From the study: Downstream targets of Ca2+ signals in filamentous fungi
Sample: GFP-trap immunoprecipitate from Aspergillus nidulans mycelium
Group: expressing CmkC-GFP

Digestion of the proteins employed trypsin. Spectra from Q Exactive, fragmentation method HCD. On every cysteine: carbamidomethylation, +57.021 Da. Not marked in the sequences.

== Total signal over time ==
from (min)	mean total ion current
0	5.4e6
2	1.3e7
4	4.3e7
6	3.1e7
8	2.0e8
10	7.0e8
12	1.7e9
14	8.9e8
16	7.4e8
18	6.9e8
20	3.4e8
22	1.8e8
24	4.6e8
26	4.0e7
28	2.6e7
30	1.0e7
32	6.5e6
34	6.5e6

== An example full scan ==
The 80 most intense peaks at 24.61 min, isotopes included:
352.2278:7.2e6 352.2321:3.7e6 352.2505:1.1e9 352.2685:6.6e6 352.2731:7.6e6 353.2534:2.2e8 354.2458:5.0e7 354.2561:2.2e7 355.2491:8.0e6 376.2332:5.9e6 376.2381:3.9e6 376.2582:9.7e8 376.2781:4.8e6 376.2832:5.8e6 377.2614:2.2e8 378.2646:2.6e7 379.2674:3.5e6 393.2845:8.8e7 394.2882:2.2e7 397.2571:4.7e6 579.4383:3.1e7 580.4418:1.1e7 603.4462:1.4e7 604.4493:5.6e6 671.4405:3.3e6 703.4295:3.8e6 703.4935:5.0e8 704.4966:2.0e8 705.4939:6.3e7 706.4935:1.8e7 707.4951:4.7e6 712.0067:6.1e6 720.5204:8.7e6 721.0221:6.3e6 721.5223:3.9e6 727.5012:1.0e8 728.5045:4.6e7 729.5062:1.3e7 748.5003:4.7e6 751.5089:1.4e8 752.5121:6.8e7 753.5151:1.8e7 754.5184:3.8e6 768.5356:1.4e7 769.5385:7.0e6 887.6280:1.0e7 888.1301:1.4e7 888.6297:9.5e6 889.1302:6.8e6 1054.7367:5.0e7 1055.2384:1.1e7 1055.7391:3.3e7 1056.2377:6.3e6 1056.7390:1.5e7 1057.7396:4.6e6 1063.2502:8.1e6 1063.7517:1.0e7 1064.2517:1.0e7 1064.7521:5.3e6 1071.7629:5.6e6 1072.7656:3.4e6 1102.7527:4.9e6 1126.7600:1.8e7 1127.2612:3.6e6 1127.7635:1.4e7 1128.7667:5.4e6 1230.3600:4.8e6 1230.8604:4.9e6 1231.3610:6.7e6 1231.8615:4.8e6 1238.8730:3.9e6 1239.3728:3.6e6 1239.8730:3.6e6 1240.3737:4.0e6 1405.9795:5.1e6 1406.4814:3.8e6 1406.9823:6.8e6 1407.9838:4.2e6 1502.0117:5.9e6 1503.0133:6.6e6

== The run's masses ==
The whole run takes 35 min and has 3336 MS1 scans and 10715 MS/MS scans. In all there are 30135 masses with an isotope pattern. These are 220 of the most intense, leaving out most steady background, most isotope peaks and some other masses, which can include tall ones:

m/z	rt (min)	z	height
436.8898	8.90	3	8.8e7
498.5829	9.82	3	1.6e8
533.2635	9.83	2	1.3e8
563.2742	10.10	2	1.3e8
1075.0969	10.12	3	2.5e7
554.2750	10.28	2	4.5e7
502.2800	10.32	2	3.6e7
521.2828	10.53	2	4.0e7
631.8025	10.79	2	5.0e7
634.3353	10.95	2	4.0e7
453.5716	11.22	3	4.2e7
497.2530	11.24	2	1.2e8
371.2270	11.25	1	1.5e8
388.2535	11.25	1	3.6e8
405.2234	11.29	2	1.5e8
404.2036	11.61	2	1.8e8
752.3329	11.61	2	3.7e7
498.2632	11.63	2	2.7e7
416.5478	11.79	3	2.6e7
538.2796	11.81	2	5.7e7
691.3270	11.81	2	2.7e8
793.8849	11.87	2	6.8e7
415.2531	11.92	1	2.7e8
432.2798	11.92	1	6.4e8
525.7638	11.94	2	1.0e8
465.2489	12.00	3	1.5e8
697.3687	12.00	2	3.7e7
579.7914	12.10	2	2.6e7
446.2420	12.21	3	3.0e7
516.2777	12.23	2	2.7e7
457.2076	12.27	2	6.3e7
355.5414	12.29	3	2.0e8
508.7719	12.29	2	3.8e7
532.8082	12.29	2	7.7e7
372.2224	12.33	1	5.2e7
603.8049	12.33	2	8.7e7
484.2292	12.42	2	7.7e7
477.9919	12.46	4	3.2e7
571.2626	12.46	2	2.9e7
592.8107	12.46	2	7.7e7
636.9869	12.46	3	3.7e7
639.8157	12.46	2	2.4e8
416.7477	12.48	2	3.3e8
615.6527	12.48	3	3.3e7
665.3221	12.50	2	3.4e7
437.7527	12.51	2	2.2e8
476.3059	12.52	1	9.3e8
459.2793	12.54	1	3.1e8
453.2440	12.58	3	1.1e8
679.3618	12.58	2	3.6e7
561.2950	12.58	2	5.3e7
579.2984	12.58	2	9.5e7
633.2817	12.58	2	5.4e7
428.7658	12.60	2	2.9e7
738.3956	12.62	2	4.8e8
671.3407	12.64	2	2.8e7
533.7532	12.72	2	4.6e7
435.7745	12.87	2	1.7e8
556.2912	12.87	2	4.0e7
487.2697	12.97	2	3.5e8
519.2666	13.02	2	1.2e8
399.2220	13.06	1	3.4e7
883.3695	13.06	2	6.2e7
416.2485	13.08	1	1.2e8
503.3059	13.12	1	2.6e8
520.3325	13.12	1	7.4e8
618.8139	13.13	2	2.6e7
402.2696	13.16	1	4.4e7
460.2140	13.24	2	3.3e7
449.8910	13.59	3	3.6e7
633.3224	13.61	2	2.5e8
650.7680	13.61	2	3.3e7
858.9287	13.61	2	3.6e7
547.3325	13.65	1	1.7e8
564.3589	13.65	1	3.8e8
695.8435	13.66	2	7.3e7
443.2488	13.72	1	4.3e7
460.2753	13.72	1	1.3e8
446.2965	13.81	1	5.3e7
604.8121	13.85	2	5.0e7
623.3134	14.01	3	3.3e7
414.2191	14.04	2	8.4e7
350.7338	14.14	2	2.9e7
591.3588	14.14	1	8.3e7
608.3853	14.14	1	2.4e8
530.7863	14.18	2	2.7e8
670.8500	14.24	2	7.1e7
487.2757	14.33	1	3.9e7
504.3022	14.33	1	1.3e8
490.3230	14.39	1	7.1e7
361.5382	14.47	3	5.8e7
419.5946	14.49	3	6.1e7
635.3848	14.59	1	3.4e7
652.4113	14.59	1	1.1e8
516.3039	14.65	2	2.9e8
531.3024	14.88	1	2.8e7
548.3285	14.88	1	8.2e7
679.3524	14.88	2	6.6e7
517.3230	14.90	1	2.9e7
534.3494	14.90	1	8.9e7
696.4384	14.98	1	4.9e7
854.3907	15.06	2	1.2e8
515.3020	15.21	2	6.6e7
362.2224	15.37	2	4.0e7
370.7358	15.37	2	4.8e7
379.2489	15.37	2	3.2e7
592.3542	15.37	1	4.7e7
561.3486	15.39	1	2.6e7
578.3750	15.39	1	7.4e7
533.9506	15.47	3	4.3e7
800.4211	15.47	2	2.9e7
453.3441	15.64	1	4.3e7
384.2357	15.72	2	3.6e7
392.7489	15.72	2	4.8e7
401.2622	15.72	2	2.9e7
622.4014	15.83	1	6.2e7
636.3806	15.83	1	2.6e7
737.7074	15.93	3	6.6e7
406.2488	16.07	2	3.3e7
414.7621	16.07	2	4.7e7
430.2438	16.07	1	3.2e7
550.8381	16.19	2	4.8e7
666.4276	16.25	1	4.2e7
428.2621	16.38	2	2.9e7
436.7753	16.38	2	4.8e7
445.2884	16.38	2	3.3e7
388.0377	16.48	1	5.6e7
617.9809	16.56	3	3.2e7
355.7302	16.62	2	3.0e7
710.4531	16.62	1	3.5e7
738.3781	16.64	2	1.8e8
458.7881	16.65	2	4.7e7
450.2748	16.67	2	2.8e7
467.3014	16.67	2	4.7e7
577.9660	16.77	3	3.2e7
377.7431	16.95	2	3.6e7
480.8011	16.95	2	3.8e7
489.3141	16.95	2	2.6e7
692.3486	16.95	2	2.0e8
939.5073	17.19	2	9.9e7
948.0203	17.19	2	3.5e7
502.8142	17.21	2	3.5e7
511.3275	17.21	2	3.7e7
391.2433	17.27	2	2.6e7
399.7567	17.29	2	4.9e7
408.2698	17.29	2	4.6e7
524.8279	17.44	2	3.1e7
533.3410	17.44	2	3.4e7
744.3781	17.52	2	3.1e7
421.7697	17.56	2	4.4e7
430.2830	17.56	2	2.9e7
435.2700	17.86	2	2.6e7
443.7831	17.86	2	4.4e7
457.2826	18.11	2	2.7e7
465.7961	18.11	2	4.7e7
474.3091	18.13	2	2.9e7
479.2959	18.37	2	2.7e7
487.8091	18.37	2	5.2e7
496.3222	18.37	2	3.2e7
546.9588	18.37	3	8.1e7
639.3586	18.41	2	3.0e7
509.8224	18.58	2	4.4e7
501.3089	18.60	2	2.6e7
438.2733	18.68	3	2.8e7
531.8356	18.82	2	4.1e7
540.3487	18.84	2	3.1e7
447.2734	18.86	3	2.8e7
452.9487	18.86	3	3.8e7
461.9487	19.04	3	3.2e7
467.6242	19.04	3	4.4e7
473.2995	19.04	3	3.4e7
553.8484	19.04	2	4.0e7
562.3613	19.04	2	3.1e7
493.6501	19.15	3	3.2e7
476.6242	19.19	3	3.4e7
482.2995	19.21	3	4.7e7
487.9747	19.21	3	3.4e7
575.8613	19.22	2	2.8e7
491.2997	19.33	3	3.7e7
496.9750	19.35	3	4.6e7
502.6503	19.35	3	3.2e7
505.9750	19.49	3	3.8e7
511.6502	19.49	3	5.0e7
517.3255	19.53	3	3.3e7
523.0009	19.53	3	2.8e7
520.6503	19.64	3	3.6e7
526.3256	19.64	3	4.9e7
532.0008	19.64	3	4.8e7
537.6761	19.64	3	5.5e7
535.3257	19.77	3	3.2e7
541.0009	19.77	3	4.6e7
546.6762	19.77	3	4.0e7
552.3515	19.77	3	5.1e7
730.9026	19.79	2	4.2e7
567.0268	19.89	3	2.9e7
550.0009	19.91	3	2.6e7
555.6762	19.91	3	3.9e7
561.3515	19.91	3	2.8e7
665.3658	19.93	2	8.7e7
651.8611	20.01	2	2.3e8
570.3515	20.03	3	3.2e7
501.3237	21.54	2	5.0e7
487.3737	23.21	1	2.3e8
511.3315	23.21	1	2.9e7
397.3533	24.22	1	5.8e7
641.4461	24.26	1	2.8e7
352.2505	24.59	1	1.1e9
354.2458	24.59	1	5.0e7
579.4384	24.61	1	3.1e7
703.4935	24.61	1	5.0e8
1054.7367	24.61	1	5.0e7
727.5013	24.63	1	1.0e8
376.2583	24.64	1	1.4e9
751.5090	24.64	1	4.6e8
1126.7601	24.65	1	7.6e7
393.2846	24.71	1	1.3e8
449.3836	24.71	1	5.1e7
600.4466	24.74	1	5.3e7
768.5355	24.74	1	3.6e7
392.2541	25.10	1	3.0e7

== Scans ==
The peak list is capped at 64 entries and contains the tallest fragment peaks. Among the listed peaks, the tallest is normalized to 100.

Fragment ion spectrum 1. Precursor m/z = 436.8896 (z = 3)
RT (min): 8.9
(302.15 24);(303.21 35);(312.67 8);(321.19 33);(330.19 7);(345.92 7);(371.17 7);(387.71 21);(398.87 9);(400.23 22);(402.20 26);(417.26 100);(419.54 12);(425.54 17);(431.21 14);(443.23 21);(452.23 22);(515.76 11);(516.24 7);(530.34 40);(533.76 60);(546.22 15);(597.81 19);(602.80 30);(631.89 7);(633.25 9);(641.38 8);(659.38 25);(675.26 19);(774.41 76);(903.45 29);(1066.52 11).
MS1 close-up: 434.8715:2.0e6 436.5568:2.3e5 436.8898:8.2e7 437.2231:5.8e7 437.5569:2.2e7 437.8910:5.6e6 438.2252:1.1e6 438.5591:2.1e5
Assigned peaks: y2 +KR at 303.21 | y3 +N at 417.26 | y4 +I at 530.34 | y5 +E at 659.38 | y5 2+ at 330.19 | y6 +D at 774.41 | y6 2+ at 387.71 | y7 +E at 903.45 | y7 2+ at 452.23 | y8 +Y at 1066.52 | y8 2+ at 533.76 | y9 2+ +K at 597.81 | y9 3+ at 398.87 | y3-NH3 at 400.23 | y5-H2O at 641.38 | y5-H2O 2+ at 321.19 | y7-H2O 2+ at 443.23 | b5-NH3 at 633.25 | parent-NH3 3+ at 431.21
Rank 1: NKYEDEINKR, probability 99%

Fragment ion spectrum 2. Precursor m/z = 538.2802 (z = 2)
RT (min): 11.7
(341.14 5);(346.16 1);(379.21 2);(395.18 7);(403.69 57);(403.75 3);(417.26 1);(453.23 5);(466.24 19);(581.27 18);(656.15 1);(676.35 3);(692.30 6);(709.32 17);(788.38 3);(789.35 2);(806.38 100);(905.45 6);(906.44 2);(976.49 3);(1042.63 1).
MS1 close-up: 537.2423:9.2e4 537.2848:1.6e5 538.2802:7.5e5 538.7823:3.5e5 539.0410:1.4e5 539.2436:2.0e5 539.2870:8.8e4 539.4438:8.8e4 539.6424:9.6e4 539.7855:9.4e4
Assigned peaks: y3 +GFR at 379.21 | y4 +S at 466.24 | y5 +D at 581.27 | y6 +Q at 709.32 | y7 +P at 806.38 | y7 2+ at 403.69 | y8 2+ +V at 453.23 | y9 +A at 976.49 | y6-NH3 at 692.30 | y6-H2O 2+ at 346.16 | y7-NH3 at 789.35 | y7-NH3 2+ at 395.18 | int PQD at 341.14
Rank 1: VAVPQDSGFR, probability 99%

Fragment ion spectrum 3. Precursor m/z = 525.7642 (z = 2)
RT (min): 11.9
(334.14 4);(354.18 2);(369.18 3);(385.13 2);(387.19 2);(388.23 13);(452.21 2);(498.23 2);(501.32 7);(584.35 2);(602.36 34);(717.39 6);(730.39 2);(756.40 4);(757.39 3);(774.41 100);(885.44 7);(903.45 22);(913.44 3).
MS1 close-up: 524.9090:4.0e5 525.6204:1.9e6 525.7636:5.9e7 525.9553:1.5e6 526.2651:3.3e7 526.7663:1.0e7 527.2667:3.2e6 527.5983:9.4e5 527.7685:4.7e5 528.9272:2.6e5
Assigned peaks: y3 +VNR at 388.23 | y4 +L at 501.32 | y5 +T at 602.36 | y6 +D at 717.39 | y7 +G at 774.41 | y8 +E at 903.45 | b3 +FEG at 334.14 | y5-H2O at 584.35 | y7-H2O at 756.40 | y7-NH3 at 757.39 | y8-H2O at 885.44 | int GDTL at 387.19
Rank 1: FEGDTLVNR, probability 99%

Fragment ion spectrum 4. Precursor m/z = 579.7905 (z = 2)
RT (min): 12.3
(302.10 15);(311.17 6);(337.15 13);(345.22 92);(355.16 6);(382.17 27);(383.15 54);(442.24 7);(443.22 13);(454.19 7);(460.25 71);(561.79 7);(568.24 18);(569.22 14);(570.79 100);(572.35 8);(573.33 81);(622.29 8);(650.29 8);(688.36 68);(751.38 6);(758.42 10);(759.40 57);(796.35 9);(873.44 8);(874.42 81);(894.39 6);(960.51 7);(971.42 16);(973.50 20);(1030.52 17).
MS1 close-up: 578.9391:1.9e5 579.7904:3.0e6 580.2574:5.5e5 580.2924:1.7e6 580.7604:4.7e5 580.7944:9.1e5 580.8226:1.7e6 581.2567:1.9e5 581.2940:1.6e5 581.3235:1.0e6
Assigned peaks: y3 +GLR at 345.22 | y4 +N[Deamidated] at 460.25 | y5 +I at 573.33 | y6 +D at 688.36 | y7 +A at 759.40 | y8 +D at 874.42 | y9 +V at 973.50 | y10 +G at 1030.52 | y4-H2O at 442.24 | y4-NH3 at 443.22 | b4-H2O at 382.17 | b4-NH3 at 383.15 | b5-NH3 at 454.19 | b6-H2O at 568.24 | b6-NH3 at 569.22 | b8-H2O at 796.35 | parent-H2O 2+ at 570.79 | int DAD at 302.10
Rank 1: QGVDADIN[Deamidated]GLR, probability 99%

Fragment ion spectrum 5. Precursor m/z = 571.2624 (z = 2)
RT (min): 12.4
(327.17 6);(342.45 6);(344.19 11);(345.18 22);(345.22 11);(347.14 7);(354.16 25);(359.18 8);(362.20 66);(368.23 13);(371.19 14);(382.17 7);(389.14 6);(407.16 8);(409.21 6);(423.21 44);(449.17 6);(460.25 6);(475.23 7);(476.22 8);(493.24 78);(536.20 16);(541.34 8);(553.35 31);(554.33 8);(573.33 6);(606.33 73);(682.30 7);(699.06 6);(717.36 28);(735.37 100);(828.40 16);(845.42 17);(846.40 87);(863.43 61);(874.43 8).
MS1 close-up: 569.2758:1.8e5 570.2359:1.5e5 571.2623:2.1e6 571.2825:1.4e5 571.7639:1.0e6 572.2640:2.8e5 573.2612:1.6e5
Assigned peaks: y3 +NTK at 362.20 | y4 +M at 493.24 | y5 +L at 606.33 | y6 +E at 735.37 | y7 +Q at 863.43 | b3 +DYQ at 407.16 | b4 +E at 536.20 | y3-H2O at 344.19 | y3-NH3 at 345.18 | y4-H2O at 475.23 | y4-NH3 at 476.22 | y6-H2O at 717.36 | y7-H2O at 845.42 | y7-NH3 at 846.40 | y7-H2O 2+ at 423.21 | b3-H2O at 389.14 | int MNT at 347.14 | int LMN at 359.18 | int QEL at 371.19
Rank 1: DYQELMNTK, probability 99%

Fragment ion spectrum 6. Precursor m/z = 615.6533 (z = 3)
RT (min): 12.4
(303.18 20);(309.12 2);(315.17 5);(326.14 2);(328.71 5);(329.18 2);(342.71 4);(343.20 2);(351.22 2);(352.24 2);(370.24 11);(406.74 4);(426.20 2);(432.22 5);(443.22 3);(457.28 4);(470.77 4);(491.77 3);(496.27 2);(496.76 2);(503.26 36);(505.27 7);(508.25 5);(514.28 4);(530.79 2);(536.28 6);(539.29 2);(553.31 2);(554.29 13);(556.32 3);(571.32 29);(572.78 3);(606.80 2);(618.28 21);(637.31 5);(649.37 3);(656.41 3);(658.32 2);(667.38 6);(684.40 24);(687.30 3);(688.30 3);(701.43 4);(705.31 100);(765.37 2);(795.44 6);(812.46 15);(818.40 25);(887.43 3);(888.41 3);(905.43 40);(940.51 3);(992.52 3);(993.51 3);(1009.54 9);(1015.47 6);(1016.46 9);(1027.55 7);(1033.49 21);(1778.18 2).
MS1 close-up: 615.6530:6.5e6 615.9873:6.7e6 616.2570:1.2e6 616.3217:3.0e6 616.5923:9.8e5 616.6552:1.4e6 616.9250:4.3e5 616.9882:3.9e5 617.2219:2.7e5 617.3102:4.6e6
Assigned peaks: y2 +QR at 303.18 | y3 +E at 432.22 | y4 +A at 503.26 | y5 +D at 618.28 | y6 +S at 705.31 | y7 +I at 818.40 | y8 +S at 905.43 | y9 +Q at 1033.49 | b3 +KQI at 370.24 | b4 +S at 457.28 | b5 +N at 571.32 | b6 +L at 684.40 | b6 2+ at 342.71 | b7 +Q at 812.46 | b7 2+ at 406.74 | b8 +Q at 940.51 | b8 2+ at 470.77 | b9 +S at 1027.55 | b9 2+ at 514.28 | y6-H2O at 687.30 | y8-H2O at 887.43 | y8-NH3 at 888.41 | y9-H2O at 1015.47 | y9-NH3 at 1016.46 | y9-H2O 2+ at 508.25 | b3-H2O at 352.24 | b5-H2O at 553.31 | b5-NH3 at 554.29 | b6-NH3 at 667.38 | b7-NH3 at 795.44 | b9-H2O at 1009.54 | b9-H2O 2+ at 505.27 | a6 at 656.41 | int ISN at 315.17 | int QIS at 329.18 | int QISN at 443.22
Rank 1: KQISNLQQSISDAEQR, probability 99%

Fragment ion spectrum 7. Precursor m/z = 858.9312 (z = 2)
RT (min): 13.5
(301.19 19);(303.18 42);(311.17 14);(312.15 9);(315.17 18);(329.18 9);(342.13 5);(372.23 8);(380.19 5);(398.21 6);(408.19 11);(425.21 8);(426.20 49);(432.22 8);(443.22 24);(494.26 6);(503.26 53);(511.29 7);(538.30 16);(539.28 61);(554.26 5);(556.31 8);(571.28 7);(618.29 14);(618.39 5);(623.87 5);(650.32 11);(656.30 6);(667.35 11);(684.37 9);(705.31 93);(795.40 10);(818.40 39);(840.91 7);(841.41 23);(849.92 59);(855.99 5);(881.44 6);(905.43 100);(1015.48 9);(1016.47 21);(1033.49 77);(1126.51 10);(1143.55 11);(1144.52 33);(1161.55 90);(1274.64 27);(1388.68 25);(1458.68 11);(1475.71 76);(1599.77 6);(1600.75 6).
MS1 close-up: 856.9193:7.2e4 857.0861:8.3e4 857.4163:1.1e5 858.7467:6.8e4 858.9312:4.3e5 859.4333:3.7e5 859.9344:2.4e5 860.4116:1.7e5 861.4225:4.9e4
Compared with scan 6, this peptide measures about 128.09 Da lighter. Shared peaks include scan 6's y2, y3, y4, y5, y6, y7, y8 and y9. Shifted by that mass: that scan's b4 to 329.18 (b3 here), b5 to 443.22 (b4 here), b6 to 556.31 (b5 here), b7 to 684.37 (b6 here).
Assigned peaks: y2 +QR at 303.18 | y3 +E at 432.22 | y4 +A at 503.26 | y5 +D at 618.29 | y6 +S at 705.31 | y7 +I at 818.40 | y8 +S at 905.43 | y9 +Q at 1033.49 | y10 +Q at 1161.55 | y11 +L at 1274.64 | y12 +N at 1388.68 | y13 +S at 1475.71 | b3 +QIS at 329.18 | b4 +N at 443.22 | b5 +L at 556.31 | b6 +Q at 684.37 | y9-H2O at 1015.48 | y9-NH3 at 1016.47 | y10-NH3 at 1144.52 | y13-NH3 at 1458.68 | b3-H2O at 311.17 | b3-NH3 at 312.15 | b4-H2O at 425.21 | b4-NH3 at 426.20 | b5-H2O at 538.30 | b5-NH3 at 539.28 | b7-NH3 at 795.40 | b8-H2O at 881.44 | a3 at 301.19 | parent-H2O 2+ at 849.92 | int ISN at 315.17
Rank 1: QISNLQQSISDAEQR, probability 99%

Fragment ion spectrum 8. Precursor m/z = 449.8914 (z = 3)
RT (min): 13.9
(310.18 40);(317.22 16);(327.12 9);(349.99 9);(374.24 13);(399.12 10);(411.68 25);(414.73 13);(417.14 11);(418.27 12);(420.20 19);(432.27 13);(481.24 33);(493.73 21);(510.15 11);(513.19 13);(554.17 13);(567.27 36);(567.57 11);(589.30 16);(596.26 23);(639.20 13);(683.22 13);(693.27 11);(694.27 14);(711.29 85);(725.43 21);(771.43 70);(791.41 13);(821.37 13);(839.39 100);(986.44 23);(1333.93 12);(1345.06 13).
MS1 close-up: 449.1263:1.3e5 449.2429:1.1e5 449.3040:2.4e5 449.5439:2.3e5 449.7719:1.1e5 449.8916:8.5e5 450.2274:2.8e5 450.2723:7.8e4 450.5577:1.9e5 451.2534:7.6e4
Assigned peaks: y2 +YK at 310.18 | y4 +GN at 481.24 | y5 +D at 596.26 | y6 +D at 711.29 | y7 +K at 839.39 | y7 2+ at 420.20 | y8 2+ +F at 493.73 | y9 2+ +F at 567.27 | y6-NH3 at 694.27 | y7-NH3 2+ at 411.68
Rank 1: TIFFKDDGNYK, probability 99%

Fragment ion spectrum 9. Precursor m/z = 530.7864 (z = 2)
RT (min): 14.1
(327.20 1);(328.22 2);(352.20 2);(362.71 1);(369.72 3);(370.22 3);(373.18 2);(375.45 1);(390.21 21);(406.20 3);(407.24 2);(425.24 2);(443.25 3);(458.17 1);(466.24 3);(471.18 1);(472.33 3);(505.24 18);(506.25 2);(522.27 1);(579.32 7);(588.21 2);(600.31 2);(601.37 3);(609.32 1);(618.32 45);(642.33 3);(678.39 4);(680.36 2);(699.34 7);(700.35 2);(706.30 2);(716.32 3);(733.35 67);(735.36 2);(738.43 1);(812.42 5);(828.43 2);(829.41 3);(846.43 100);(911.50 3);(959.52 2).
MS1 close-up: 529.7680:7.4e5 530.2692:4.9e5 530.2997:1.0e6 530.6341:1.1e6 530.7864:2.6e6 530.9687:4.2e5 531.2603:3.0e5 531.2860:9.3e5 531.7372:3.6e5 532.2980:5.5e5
Assigned peaks: y3 +NTR at 390.21 | y4 +D at 505.24 | y5 +I at 618.32 | y6 +D at 733.35 | y7 +L at 846.43 | y8 +L at 959.52 | b3 +TLL at 328.22 | b4 +D at 443.25 | y3-NH3 at 373.18 | y5-H2O at 600.31 | y6-NH3 at 716.32 | y7-NH3 at 829.41 | b4-H2O at 425.24 | parent-NH3 2+ at 522.27
Rank 1: TLLDIDNTR, probability 99%

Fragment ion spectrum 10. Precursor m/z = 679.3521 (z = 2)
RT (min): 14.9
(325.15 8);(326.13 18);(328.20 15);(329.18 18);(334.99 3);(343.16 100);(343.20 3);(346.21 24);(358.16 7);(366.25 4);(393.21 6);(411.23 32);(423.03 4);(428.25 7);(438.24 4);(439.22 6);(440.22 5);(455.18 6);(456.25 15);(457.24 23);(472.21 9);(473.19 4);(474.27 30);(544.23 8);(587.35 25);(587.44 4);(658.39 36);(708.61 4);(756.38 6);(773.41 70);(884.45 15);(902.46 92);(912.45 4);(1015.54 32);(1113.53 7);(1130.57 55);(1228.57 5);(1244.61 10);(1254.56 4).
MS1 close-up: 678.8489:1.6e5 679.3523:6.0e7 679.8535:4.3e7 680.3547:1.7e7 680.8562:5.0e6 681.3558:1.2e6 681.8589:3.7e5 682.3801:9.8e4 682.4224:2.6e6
Assigned peaks: y3 +QAK at 346.21 | y4 +Q at 474.27 | y5 +L at 587.35 | y6 +A at 658.39 | y7 +D at 773.41 | y8 +E at 902.46 | y9 +L at 1015.54 | y10 +D at 1130.57 | y11 +N at 1244.61 | b3 +LND at 343.16 | b8 at 884.45 | y3-H2O at 328.20 | y3-NH3 at 329.18 | y4-H2O at 456.25 | y4-NH3 at 457.24 | y7-NH3 at 756.38 | y10-NH3 at 1113.53 | b3-H2O at 325.15 | b3-NH3 at 326.13 | b4-NH3 at 439.22 | int DLE at 358.16 | int NDLE at 472.21 | int DLED at 473.19
Rank 1: LNDLEDALQQAK, probability 99%

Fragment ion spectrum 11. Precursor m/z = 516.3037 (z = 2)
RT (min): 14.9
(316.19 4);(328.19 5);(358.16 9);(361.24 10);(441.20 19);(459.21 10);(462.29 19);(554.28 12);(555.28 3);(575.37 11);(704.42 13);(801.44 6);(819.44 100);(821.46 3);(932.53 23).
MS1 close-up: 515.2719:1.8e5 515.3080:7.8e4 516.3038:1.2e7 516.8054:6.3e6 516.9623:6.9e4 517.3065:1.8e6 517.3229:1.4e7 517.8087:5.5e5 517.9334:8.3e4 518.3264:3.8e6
Assigned peaks: y3 +LTK at 361.24 | y4 +T at 462.29 | y5 +L at 575.37 | y6 +E at 704.42 | y7 +D at 819.44 | y8 +L at 932.53 | b3 +VLD at 328.19 | y7-H2O at 801.44 | int TLT at 316.19 | int LDE at 358.16 | int DELT at 459.21
Rank 1: VLDELTLTK, probability 99%

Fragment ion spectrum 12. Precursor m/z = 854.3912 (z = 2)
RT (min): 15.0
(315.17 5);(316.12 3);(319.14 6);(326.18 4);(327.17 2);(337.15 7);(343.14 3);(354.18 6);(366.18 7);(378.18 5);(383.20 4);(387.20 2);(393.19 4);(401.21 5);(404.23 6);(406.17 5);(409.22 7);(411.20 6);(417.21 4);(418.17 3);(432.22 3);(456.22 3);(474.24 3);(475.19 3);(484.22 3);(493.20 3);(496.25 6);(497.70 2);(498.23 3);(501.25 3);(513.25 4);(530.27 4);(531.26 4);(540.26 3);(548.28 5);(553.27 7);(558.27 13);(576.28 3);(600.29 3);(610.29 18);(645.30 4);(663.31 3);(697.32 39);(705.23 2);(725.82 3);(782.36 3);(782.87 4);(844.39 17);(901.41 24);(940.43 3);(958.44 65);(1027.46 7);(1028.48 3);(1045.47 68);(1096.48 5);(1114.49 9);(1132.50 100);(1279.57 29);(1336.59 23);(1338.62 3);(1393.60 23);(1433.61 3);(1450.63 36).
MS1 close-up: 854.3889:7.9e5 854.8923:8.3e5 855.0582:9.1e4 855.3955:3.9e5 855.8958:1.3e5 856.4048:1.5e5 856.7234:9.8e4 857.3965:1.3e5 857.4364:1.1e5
Assigned peaks: y3 +FSR at 409.22 | y4 +S at 496.25 | y5 +G at 553.27 | y6 +G at 610.29 | y7 +S at 697.32 | y8 +F at 844.39 | y9 +G at 901.41 | y10 +G at 958.44 | y11 +S at 1045.47 | y12 +S at 1132.50 | y13 +F at 1279.57 | y14 +G at 1336.59 | y15 +G at 1393.60 | y16 +G at 1450.63 | y16 2+ at 725.82 | y17 2+ +L at 782.36 | b4 at 315.17 | b8 at 663.31 | y10-H2O at 940.43 | y11-H2O at 1027.46 | y12-H2O at 1114.49 | y16-NH3 at 1433.61 | b5-H2O at 354.18 | b6-H2O at 411.20 | b7-H2O at 558.27 | b8-H2O at 645.30 | int GGGF at 319.14 | y17 2+ M+1 at 782.87
Rank 1: GSLGGGFSSGGFSGGSFSR, probability 99%

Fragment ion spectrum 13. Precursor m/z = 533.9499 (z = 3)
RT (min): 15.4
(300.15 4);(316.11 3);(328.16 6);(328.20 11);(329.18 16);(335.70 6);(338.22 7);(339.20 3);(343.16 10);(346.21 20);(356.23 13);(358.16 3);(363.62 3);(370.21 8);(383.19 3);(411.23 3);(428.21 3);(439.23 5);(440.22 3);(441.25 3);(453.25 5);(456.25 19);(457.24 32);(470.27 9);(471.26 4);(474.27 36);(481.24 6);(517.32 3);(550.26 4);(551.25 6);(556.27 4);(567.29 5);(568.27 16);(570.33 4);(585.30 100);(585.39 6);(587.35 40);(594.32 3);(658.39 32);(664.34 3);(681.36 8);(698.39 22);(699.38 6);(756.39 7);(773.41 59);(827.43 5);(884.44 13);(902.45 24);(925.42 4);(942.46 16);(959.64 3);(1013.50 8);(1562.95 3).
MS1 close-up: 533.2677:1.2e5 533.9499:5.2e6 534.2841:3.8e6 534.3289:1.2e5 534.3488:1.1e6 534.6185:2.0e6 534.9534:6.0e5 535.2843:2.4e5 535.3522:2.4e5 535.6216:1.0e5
Against scan 10, this peptide measures about 242.14 Da heavier. Recurring here: scan 10's y3, y4, y5, y6, y7 and y8. Moved by the same mass: that scan's b3 to 585.30 (b5 here).
Assigned peaks: y3 +QAK at 346.21 | y4 +Q at 474.27 | y5 +L at 587.35 | y6 +A at 658.39 | y7 +D at 773.41 | y8 +E at 902.45 | b3 +NKL at 356.23 | b4 +N at 470.27 | b5 +D at 585.30 | b6 +L at 698.39 | b7 +E at 827.43 | b8 +D at 942.46 | b9 +A at 1013.50 | y3-H2O at 328.20 | y3-NH3 at 329.18 | y4-H2O at 456.25 | y4-NH3 at 457.24 | y5-NH3 at 570.33 | y7-NH3 at 756.39 | y8-H2O at 884.44 | b3-H2O at 338.22 | b3-NH3 at 339.20 | b4-NH3 at 453.25 | b5-H2O at 567.29 | b5-NH3 at 568.27 | b6-NH3 at 681.36 | b8-NH3 at 925.42 | int DAL at 300.15 | int QQA at 328.16 | int LND at 343.16 | int DLE at 358.16 | int LQQ at 370.21 | int DALQ at 428.21 | int KLND at 471.26
Rank 1: NKLNDLEDALQQAK, probability 99%

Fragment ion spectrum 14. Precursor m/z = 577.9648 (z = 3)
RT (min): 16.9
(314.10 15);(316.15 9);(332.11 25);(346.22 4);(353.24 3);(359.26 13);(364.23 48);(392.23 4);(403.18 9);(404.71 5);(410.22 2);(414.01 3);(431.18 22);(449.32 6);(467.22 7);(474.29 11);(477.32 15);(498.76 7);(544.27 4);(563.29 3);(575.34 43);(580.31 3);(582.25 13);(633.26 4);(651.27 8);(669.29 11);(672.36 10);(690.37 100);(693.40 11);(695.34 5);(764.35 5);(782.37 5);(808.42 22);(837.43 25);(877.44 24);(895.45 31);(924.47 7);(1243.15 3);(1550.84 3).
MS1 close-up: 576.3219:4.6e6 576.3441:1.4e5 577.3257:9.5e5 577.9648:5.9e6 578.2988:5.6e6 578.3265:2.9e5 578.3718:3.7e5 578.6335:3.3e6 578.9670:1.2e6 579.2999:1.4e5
Assigned peaks: y3 +VLK at 359.26 | y4 +D at 474.29 | y5 +T at 575.34 | y6 +D at 690.37 | y7 +F at 837.43 | y8 +S at 924.47 | b3 +IIH at 364.23 | b4 +L at 477.32 | b6 +TD at 693.40 | b7 +D at 808.42 | b7 2+ at 404.71 | b8 +S at 895.45 | y6-H2O at 672.36 | y7-H2O 2+ at 410.22 | b3-H2O at 346.22 | b8-H2O at 877.44 | a4 at 449.32 | int TDD-H2O at 314.10 | int TDV at 316.15 | int TDD at 332.11 | int DTDV at 431.18 | int HLTD at 467.22
Rank 1: IIHLTDDSFDTDVLK, probability 99%

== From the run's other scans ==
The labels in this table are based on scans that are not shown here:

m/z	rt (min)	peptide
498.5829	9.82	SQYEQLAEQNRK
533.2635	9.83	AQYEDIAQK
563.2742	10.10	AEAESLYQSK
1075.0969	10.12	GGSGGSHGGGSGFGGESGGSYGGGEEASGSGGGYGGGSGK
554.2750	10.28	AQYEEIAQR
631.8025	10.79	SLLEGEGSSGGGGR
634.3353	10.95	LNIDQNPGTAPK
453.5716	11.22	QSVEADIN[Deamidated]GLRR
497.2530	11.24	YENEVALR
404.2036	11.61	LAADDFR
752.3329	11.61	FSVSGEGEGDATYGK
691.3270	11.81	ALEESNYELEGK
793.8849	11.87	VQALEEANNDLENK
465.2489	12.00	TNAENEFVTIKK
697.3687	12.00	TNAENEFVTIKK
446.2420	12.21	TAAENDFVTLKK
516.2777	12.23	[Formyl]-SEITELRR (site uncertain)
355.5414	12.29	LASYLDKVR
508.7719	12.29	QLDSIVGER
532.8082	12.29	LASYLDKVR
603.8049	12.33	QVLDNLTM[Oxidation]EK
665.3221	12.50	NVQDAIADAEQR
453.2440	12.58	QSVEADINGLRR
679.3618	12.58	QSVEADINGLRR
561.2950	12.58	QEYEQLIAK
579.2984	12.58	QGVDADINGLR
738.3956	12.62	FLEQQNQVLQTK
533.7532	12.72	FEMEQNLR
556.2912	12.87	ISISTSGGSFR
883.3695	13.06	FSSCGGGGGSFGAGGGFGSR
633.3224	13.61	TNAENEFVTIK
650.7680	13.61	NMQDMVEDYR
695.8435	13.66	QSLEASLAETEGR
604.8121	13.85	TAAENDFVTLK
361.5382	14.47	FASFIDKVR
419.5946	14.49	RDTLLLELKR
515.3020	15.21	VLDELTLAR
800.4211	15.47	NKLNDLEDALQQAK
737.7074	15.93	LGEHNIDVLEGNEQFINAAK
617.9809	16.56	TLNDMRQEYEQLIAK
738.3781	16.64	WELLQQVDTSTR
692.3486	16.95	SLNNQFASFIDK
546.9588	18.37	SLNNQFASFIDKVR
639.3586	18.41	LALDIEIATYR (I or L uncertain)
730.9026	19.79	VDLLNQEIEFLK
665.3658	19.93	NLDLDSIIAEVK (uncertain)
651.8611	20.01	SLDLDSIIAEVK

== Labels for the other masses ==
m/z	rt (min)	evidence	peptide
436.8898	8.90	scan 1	NKYEDEINKR
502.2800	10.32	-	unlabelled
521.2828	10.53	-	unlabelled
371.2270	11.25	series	likely a PEG-type polymer or detergent, one of a series 44.026 Da apart in neutral mass
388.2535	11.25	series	likely a PEG-type polymer or detergent, one of a series 44.026 Da apart in neutral mass
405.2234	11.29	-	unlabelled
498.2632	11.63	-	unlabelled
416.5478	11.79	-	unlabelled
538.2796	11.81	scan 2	VAVPQDSGFR
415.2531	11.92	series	likely a PEG-type polymer or detergent, one of a series 44.026 Da apart in neutral mass
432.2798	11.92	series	likely a PEG-type polymer or detergent, one of a series 44.026 Da apart in neutral mass
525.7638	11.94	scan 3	FEGDTLVNR
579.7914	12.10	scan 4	QGVDADIN[Deamidated]GLR
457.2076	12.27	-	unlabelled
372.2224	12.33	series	likely a PEG-type polymer or detergent, one of a series 44.026 Da apart in neutral mass
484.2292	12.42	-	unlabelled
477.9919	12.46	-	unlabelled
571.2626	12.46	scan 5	DYQELMNTK
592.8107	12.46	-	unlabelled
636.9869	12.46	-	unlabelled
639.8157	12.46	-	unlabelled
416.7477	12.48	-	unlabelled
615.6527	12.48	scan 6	KQISNLQQSISDAEQR
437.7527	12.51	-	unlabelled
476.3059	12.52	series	likely a PEG-type polymer or detergent, one of a series 44.026 Da apart in neutral mass
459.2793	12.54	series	likely a PEG-type polymer or detergent, one of a series 44.026 Da apart in neutral mass
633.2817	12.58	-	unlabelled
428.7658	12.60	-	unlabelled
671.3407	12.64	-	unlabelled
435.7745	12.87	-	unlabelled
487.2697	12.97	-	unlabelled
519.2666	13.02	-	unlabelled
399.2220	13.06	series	likely a PEG-type polymer or detergent, one of a series 44.026 Da apart in neutral mass
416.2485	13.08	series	likely a PEG-type polymer or detergent, one of a series 44.026 Da apart in neutral mass
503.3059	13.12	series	likely a PEG-type polymer or detergent, one of a series 44.026 Da apart in neutral mass
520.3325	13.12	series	likely a PEG-type polymer or detergent, one of a series 44.026 Da apart in neutral mass
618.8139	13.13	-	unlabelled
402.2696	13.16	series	likely a PEG-type polymer or detergent, one of a series 44.026 Da apart in neutral mass
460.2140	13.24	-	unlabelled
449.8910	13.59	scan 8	TIFFKDDGNYK
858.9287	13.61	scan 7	QISNLQQSISDAEQR
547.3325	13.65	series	likely a PEG-type polymer or detergent, one of a series 44.026 Da apart in neutral mass
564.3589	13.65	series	likely a PEG-type polymer or detergent, one of a series 44.026 Da apart in neutral mass
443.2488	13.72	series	likely a PEG-type polymer or detergent, one of a series 44.026 Da apart in neutral mass
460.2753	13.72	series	likely a PEG-type polymer or detergent, one of a series 44.026 Da apart in neutral mass
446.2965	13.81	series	likely a PEG-type polymer or detergent, one of a series 44.026 Da apart in neutral mass
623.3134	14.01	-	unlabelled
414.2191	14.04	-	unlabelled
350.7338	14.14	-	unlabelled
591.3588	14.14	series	likely a PEG-type polymer or detergent, one of a series 44.026 Da apart in neutral mass
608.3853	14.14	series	likely a PEG-type polymer or detergent, one of a series 44.026 Da apart in neutral mass
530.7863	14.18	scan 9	TLLDIDNTR
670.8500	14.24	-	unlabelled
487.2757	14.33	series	likely a PEG-type polymer or detergent, one of a series 44.026 Da apart in neutral mass
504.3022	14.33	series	likely a PEG-type polymer or detergent, one of a series 44.026 Da apart in neutral mass
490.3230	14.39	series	likely a PEG-type polymer or detergent, one of a series 44.026 Da apart in neutral mass
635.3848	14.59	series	likely a PEG-type polymer or detergent, one of a series 44.026 Da apart in neutral mass
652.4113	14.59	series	likely a PEG-type polymer or detergent, one of a series 44.026 Da apart in neutral mass
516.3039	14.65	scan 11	VLDELTLTK
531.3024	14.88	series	likely a PEG-type polymer or detergent, one of a series 44.026 Da apart in neutral mass
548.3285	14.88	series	likely a PEG-type polymer or detergent, one of a series 44.026 Da apart in neutral mass
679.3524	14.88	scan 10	LNDLEDALQQAK
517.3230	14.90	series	likely a PEG-type polymer or detergent, one of a series 44.026 Da apart in neutral mass
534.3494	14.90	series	likely a PEG-type polymer or detergent, one of a series 44.026 Da apart in neutral mass
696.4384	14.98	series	likely a PEG-type polymer or detergent, one of a series 44.026 Da apart in neutral mass
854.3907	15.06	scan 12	GSLGGGFSSGGFSGGSFSR
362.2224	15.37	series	likely a PEG-type polymer or detergent, one of a series 44.026 Da apart in neutral mass
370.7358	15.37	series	likely a PEG-type polymer or detergent, one of a series 44.026 Da apart in neutral mass
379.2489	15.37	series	likely a PEG-type polymer or detergent, one of a series 44.026 Da apart in neutral mass
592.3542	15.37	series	likely a PEG-type polymer or detergent, one of a series 44.026 Da apart in neutral mass
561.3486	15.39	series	likely a PEG-type polymer or detergent, one of a series 44.026 Da apart in neutral mass
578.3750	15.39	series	likely a PEG-type polymer or detergent, one of a series 44.026 Da apart in neutral mass
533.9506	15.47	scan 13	NKLNDLEDALQQAK
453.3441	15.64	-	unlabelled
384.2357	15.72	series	likely a PEG-type polymer or detergent, one of a series 44.026 Da apart in neutral mass
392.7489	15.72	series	likely a PEG-type polymer or detergent, one of a series 44.026 Da apart in neutral mass
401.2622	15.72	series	likely a PEG-type polymer or detergent, one of a series 44.026 Da apart in neutral mass
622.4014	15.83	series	likely a PEG-type polymer or detergent, one of a series 44.026 Da apart in neutral mass
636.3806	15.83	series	likely a PEG-type polymer or detergent, one of a series 44.026 Da apart in neutral mass
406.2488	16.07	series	likely a PEG-type polymer or detergent, one of a series 44.026 Da apart in neutral mass
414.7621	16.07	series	likely a PEG-type polymer or detergent, one of a series 44.026 Da apart in neutral mass
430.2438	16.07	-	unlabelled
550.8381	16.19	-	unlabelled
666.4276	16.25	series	likely a PEG-type polymer or detergent, one of a series 44.026 Da apart in neutral mass
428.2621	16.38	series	likely a PEG-type polymer or detergent, one of a series 44.026 Da apart in neutral mass
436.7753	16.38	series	likely a PEG-type polymer or detergent, one of a series 44.026 Da apart in neutral mass
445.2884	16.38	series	likely a PEG-type polymer or detergent, one of a series 44.026 Da apart in neutral mass
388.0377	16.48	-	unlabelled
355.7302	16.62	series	likely a PEG-type polymer or detergent, one of a series 44.026 Da apart in neutral mass
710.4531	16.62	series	likely a PEG-type polymer or detergent, one of a series 44.026 Da apart in neutral mass
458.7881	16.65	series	likely a PEG-type polymer or detergent, one of a series 44.026 Da apart in neutral mass
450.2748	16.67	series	likely a PEG-type polymer or detergent, one of a series 44.026 Da apart in neutral mass
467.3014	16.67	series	likely a PEG-type polymer or detergent, one of a series 44.026 Da apart in neutral mass
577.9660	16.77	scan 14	IIHLTDDSFDTDVLK
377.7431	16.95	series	likely a PEG-type polymer or detergent, one of a series 44.026 Da apart in neutral mass
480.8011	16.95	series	likely a PEG-type polymer or detergent, one of a series 44.026 Da apart in neutral mass
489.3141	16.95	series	likely a PEG-type polymer or detergent, one of a series 44.026 Da apart in neutral mass
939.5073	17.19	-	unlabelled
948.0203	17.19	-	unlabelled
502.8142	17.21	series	likely a PEG-type polymer or detergent, one of a series 44.026 Da apart in neutral mass
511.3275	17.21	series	likely a PEG-type polymer or detergent, one of a series 44.026 Da apart in neutral mass
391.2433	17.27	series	likely a PEG-type polymer or detergent, one of a series 44.026 Da apart in neutral mass
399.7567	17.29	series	likely a PEG-type polymer or detergent, one of a series 44.026 Da apart in neutral mass
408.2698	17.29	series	likely a PEG-type polymer or detergent, one of a series 44.026 Da apart in neutral mass
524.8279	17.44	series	likely a PEG-type polymer or detergent, one of a series 44.026 Da apart in neutral mass
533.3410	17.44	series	likely a PEG-type polymer or detergent, one of a series 44.026 Da apart in neutral mass
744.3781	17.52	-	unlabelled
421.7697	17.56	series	likely a PEG-type polymer or detergent, one of a series 44.026 Da apart in neutral mass
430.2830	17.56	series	likely a PEG-type polymer or detergent, one of a series 44.026 Da apart in neutral mass
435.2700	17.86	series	likely a PEG-type polymer or detergent, one of a series 44.026 Da apart in neutral mass
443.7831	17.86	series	likely a PEG-type polymer or detergent, one of a series 44.026 Da apart in neutral mass
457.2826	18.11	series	likely a PEG-type polymer or detergent, one of a series 44.026 Da apart in neutral mass
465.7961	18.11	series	likely a PEG-type polymer or detergent, one of a series 44.026 Da apart in neutral mass
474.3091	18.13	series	likely a PEG-type polymer or detergent, one of a series 44.026 Da apart in neutral mass
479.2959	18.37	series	likely a PEG-type polymer or detergent, one of a series 44.026 Da apart in neutral mass
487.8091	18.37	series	likely a PEG-type polymer or detergent, one of a series 44.026 Da apart in neutral mass
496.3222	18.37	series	likely a PEG-type polymer or detergent, one of a series 44.026 Da apart in neutral mass
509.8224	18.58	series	likely a PEG-type polymer or detergent, one of a series 44.026 Da apart in neutral mass
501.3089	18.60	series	likely a PEG-type polymer or detergent, one of a series 44.026 Da apart in neutral mass
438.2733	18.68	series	likely a PEG-type polymer or detergent, one of a series 44.026 Da apart in neutral mass
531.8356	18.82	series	likely a PEG-type polymer or detergent, one of a series 44.026 Da apart in neutral mass
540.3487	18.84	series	likely a PEG-type polymer or detergent, one of a series 44.026 Da apart in neutral mass
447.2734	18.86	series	likely a PEG-type polymer or detergent, one of a series 44.026 Da apart in neutral mass
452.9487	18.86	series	likely a PEG-type polymer or detergent, one of a series 44.026 Da apart in neutral mass
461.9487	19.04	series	likely a PEG-type polymer or detergent, one of a series 44.026 Da apart in neutral mass
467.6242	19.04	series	likely a PEG-type polymer or detergent, one of a series 44.026 Da apart in neutral mass
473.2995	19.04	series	likely a PEG-type polymer or detergent, one of a series 44.026 Da apart in neutral mass
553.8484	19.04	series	likely a PEG-type polymer or detergent, one of a series 44.026 Da apart in neutral mass
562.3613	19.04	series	likely a PEG-type polymer or detergent, one of a series 44.026 Da apart in neutral mass
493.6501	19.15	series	likely a PEG-type polymer or detergent, one of a series 44.026 Da apart in neutral mass
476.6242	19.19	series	likely a PEG-type polymer or detergent, one of a series 44.026 Da apart in neutral mass
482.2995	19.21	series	likely a PEG-type polymer or detergent, one of a series 44.026 Da apart in neutral mass
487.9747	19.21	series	likely a PEG-type polymer or detergent, one of a series 44.026 Da apart in neutral mass
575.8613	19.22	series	likely a PEG-type polymer or detergent, one of a series 44.026 Da apart in neutral mass
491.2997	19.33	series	likely a PEG-type polymer or detergent, one of a series 44.026 Da apart in neutral mass
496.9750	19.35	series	likely a PEG-type polymer or detergent, one of a series 44.026 Da apart in neutral mass
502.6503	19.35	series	likely a PEG-type polymer or detergent, one of a series 44.026 Da apart in neutral mass
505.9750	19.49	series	likely a PEG-type polymer or detergent, one of a series 44.026 Da apart in neutral mass
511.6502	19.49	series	likely a PEG-type polymer or detergent, one of a series 44.026 Da apart in neutral mass
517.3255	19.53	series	likely a PEG-type polymer or detergent, one of a series 44.026 Da apart in neutral mass
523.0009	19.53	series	likely a PEG-type polymer or detergent, one of a series 44.026 Da apart in neutral mass
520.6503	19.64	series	likely a PEG-type polymer or detergent, one of a series 44.026 Da apart in neutral mass
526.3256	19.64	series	likely a PEG-type polymer or detergent, one of a series 44.026 Da apart in neutral mass
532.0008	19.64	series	likely a PEG-type polymer or detergent, one of a series 44.026 Da apart in neutral mass
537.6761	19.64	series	likely a PEG-type polymer or detergent, one of a series 44.026 Da apart in neutral mass
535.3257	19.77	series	likely a PEG-type polymer or detergent, one of a series 44.026 Da apart in neutral mass
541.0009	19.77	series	likely a PEG-type polymer or detergent, one of a series 44.026 Da apart in neutral mass
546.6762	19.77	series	likely a PEG-type polymer or detergent, one of a series 44.026 Da apart in neutral mass
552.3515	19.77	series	likely a PEG-type polymer or detergent, one of a series 44.026 Da apart in neutral mass
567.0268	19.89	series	likely a PEG-type polymer or detergent, one of a series 44.026 Da apart in neutral mass
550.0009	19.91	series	likely a PEG-type polymer or detergent, one of a series 44.026 Da apart in neutral mass
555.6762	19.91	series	likely a PEG-type polymer or detergent, one of a series 44.026 Da apart in neutral mass
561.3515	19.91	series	likely a PEG-type polymer or detergent, one of a series 44.026 Da apart in neutral mass
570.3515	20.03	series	likely a PEG-type polymer or detergent, one of a series 44.026 Da apart in neutral mass
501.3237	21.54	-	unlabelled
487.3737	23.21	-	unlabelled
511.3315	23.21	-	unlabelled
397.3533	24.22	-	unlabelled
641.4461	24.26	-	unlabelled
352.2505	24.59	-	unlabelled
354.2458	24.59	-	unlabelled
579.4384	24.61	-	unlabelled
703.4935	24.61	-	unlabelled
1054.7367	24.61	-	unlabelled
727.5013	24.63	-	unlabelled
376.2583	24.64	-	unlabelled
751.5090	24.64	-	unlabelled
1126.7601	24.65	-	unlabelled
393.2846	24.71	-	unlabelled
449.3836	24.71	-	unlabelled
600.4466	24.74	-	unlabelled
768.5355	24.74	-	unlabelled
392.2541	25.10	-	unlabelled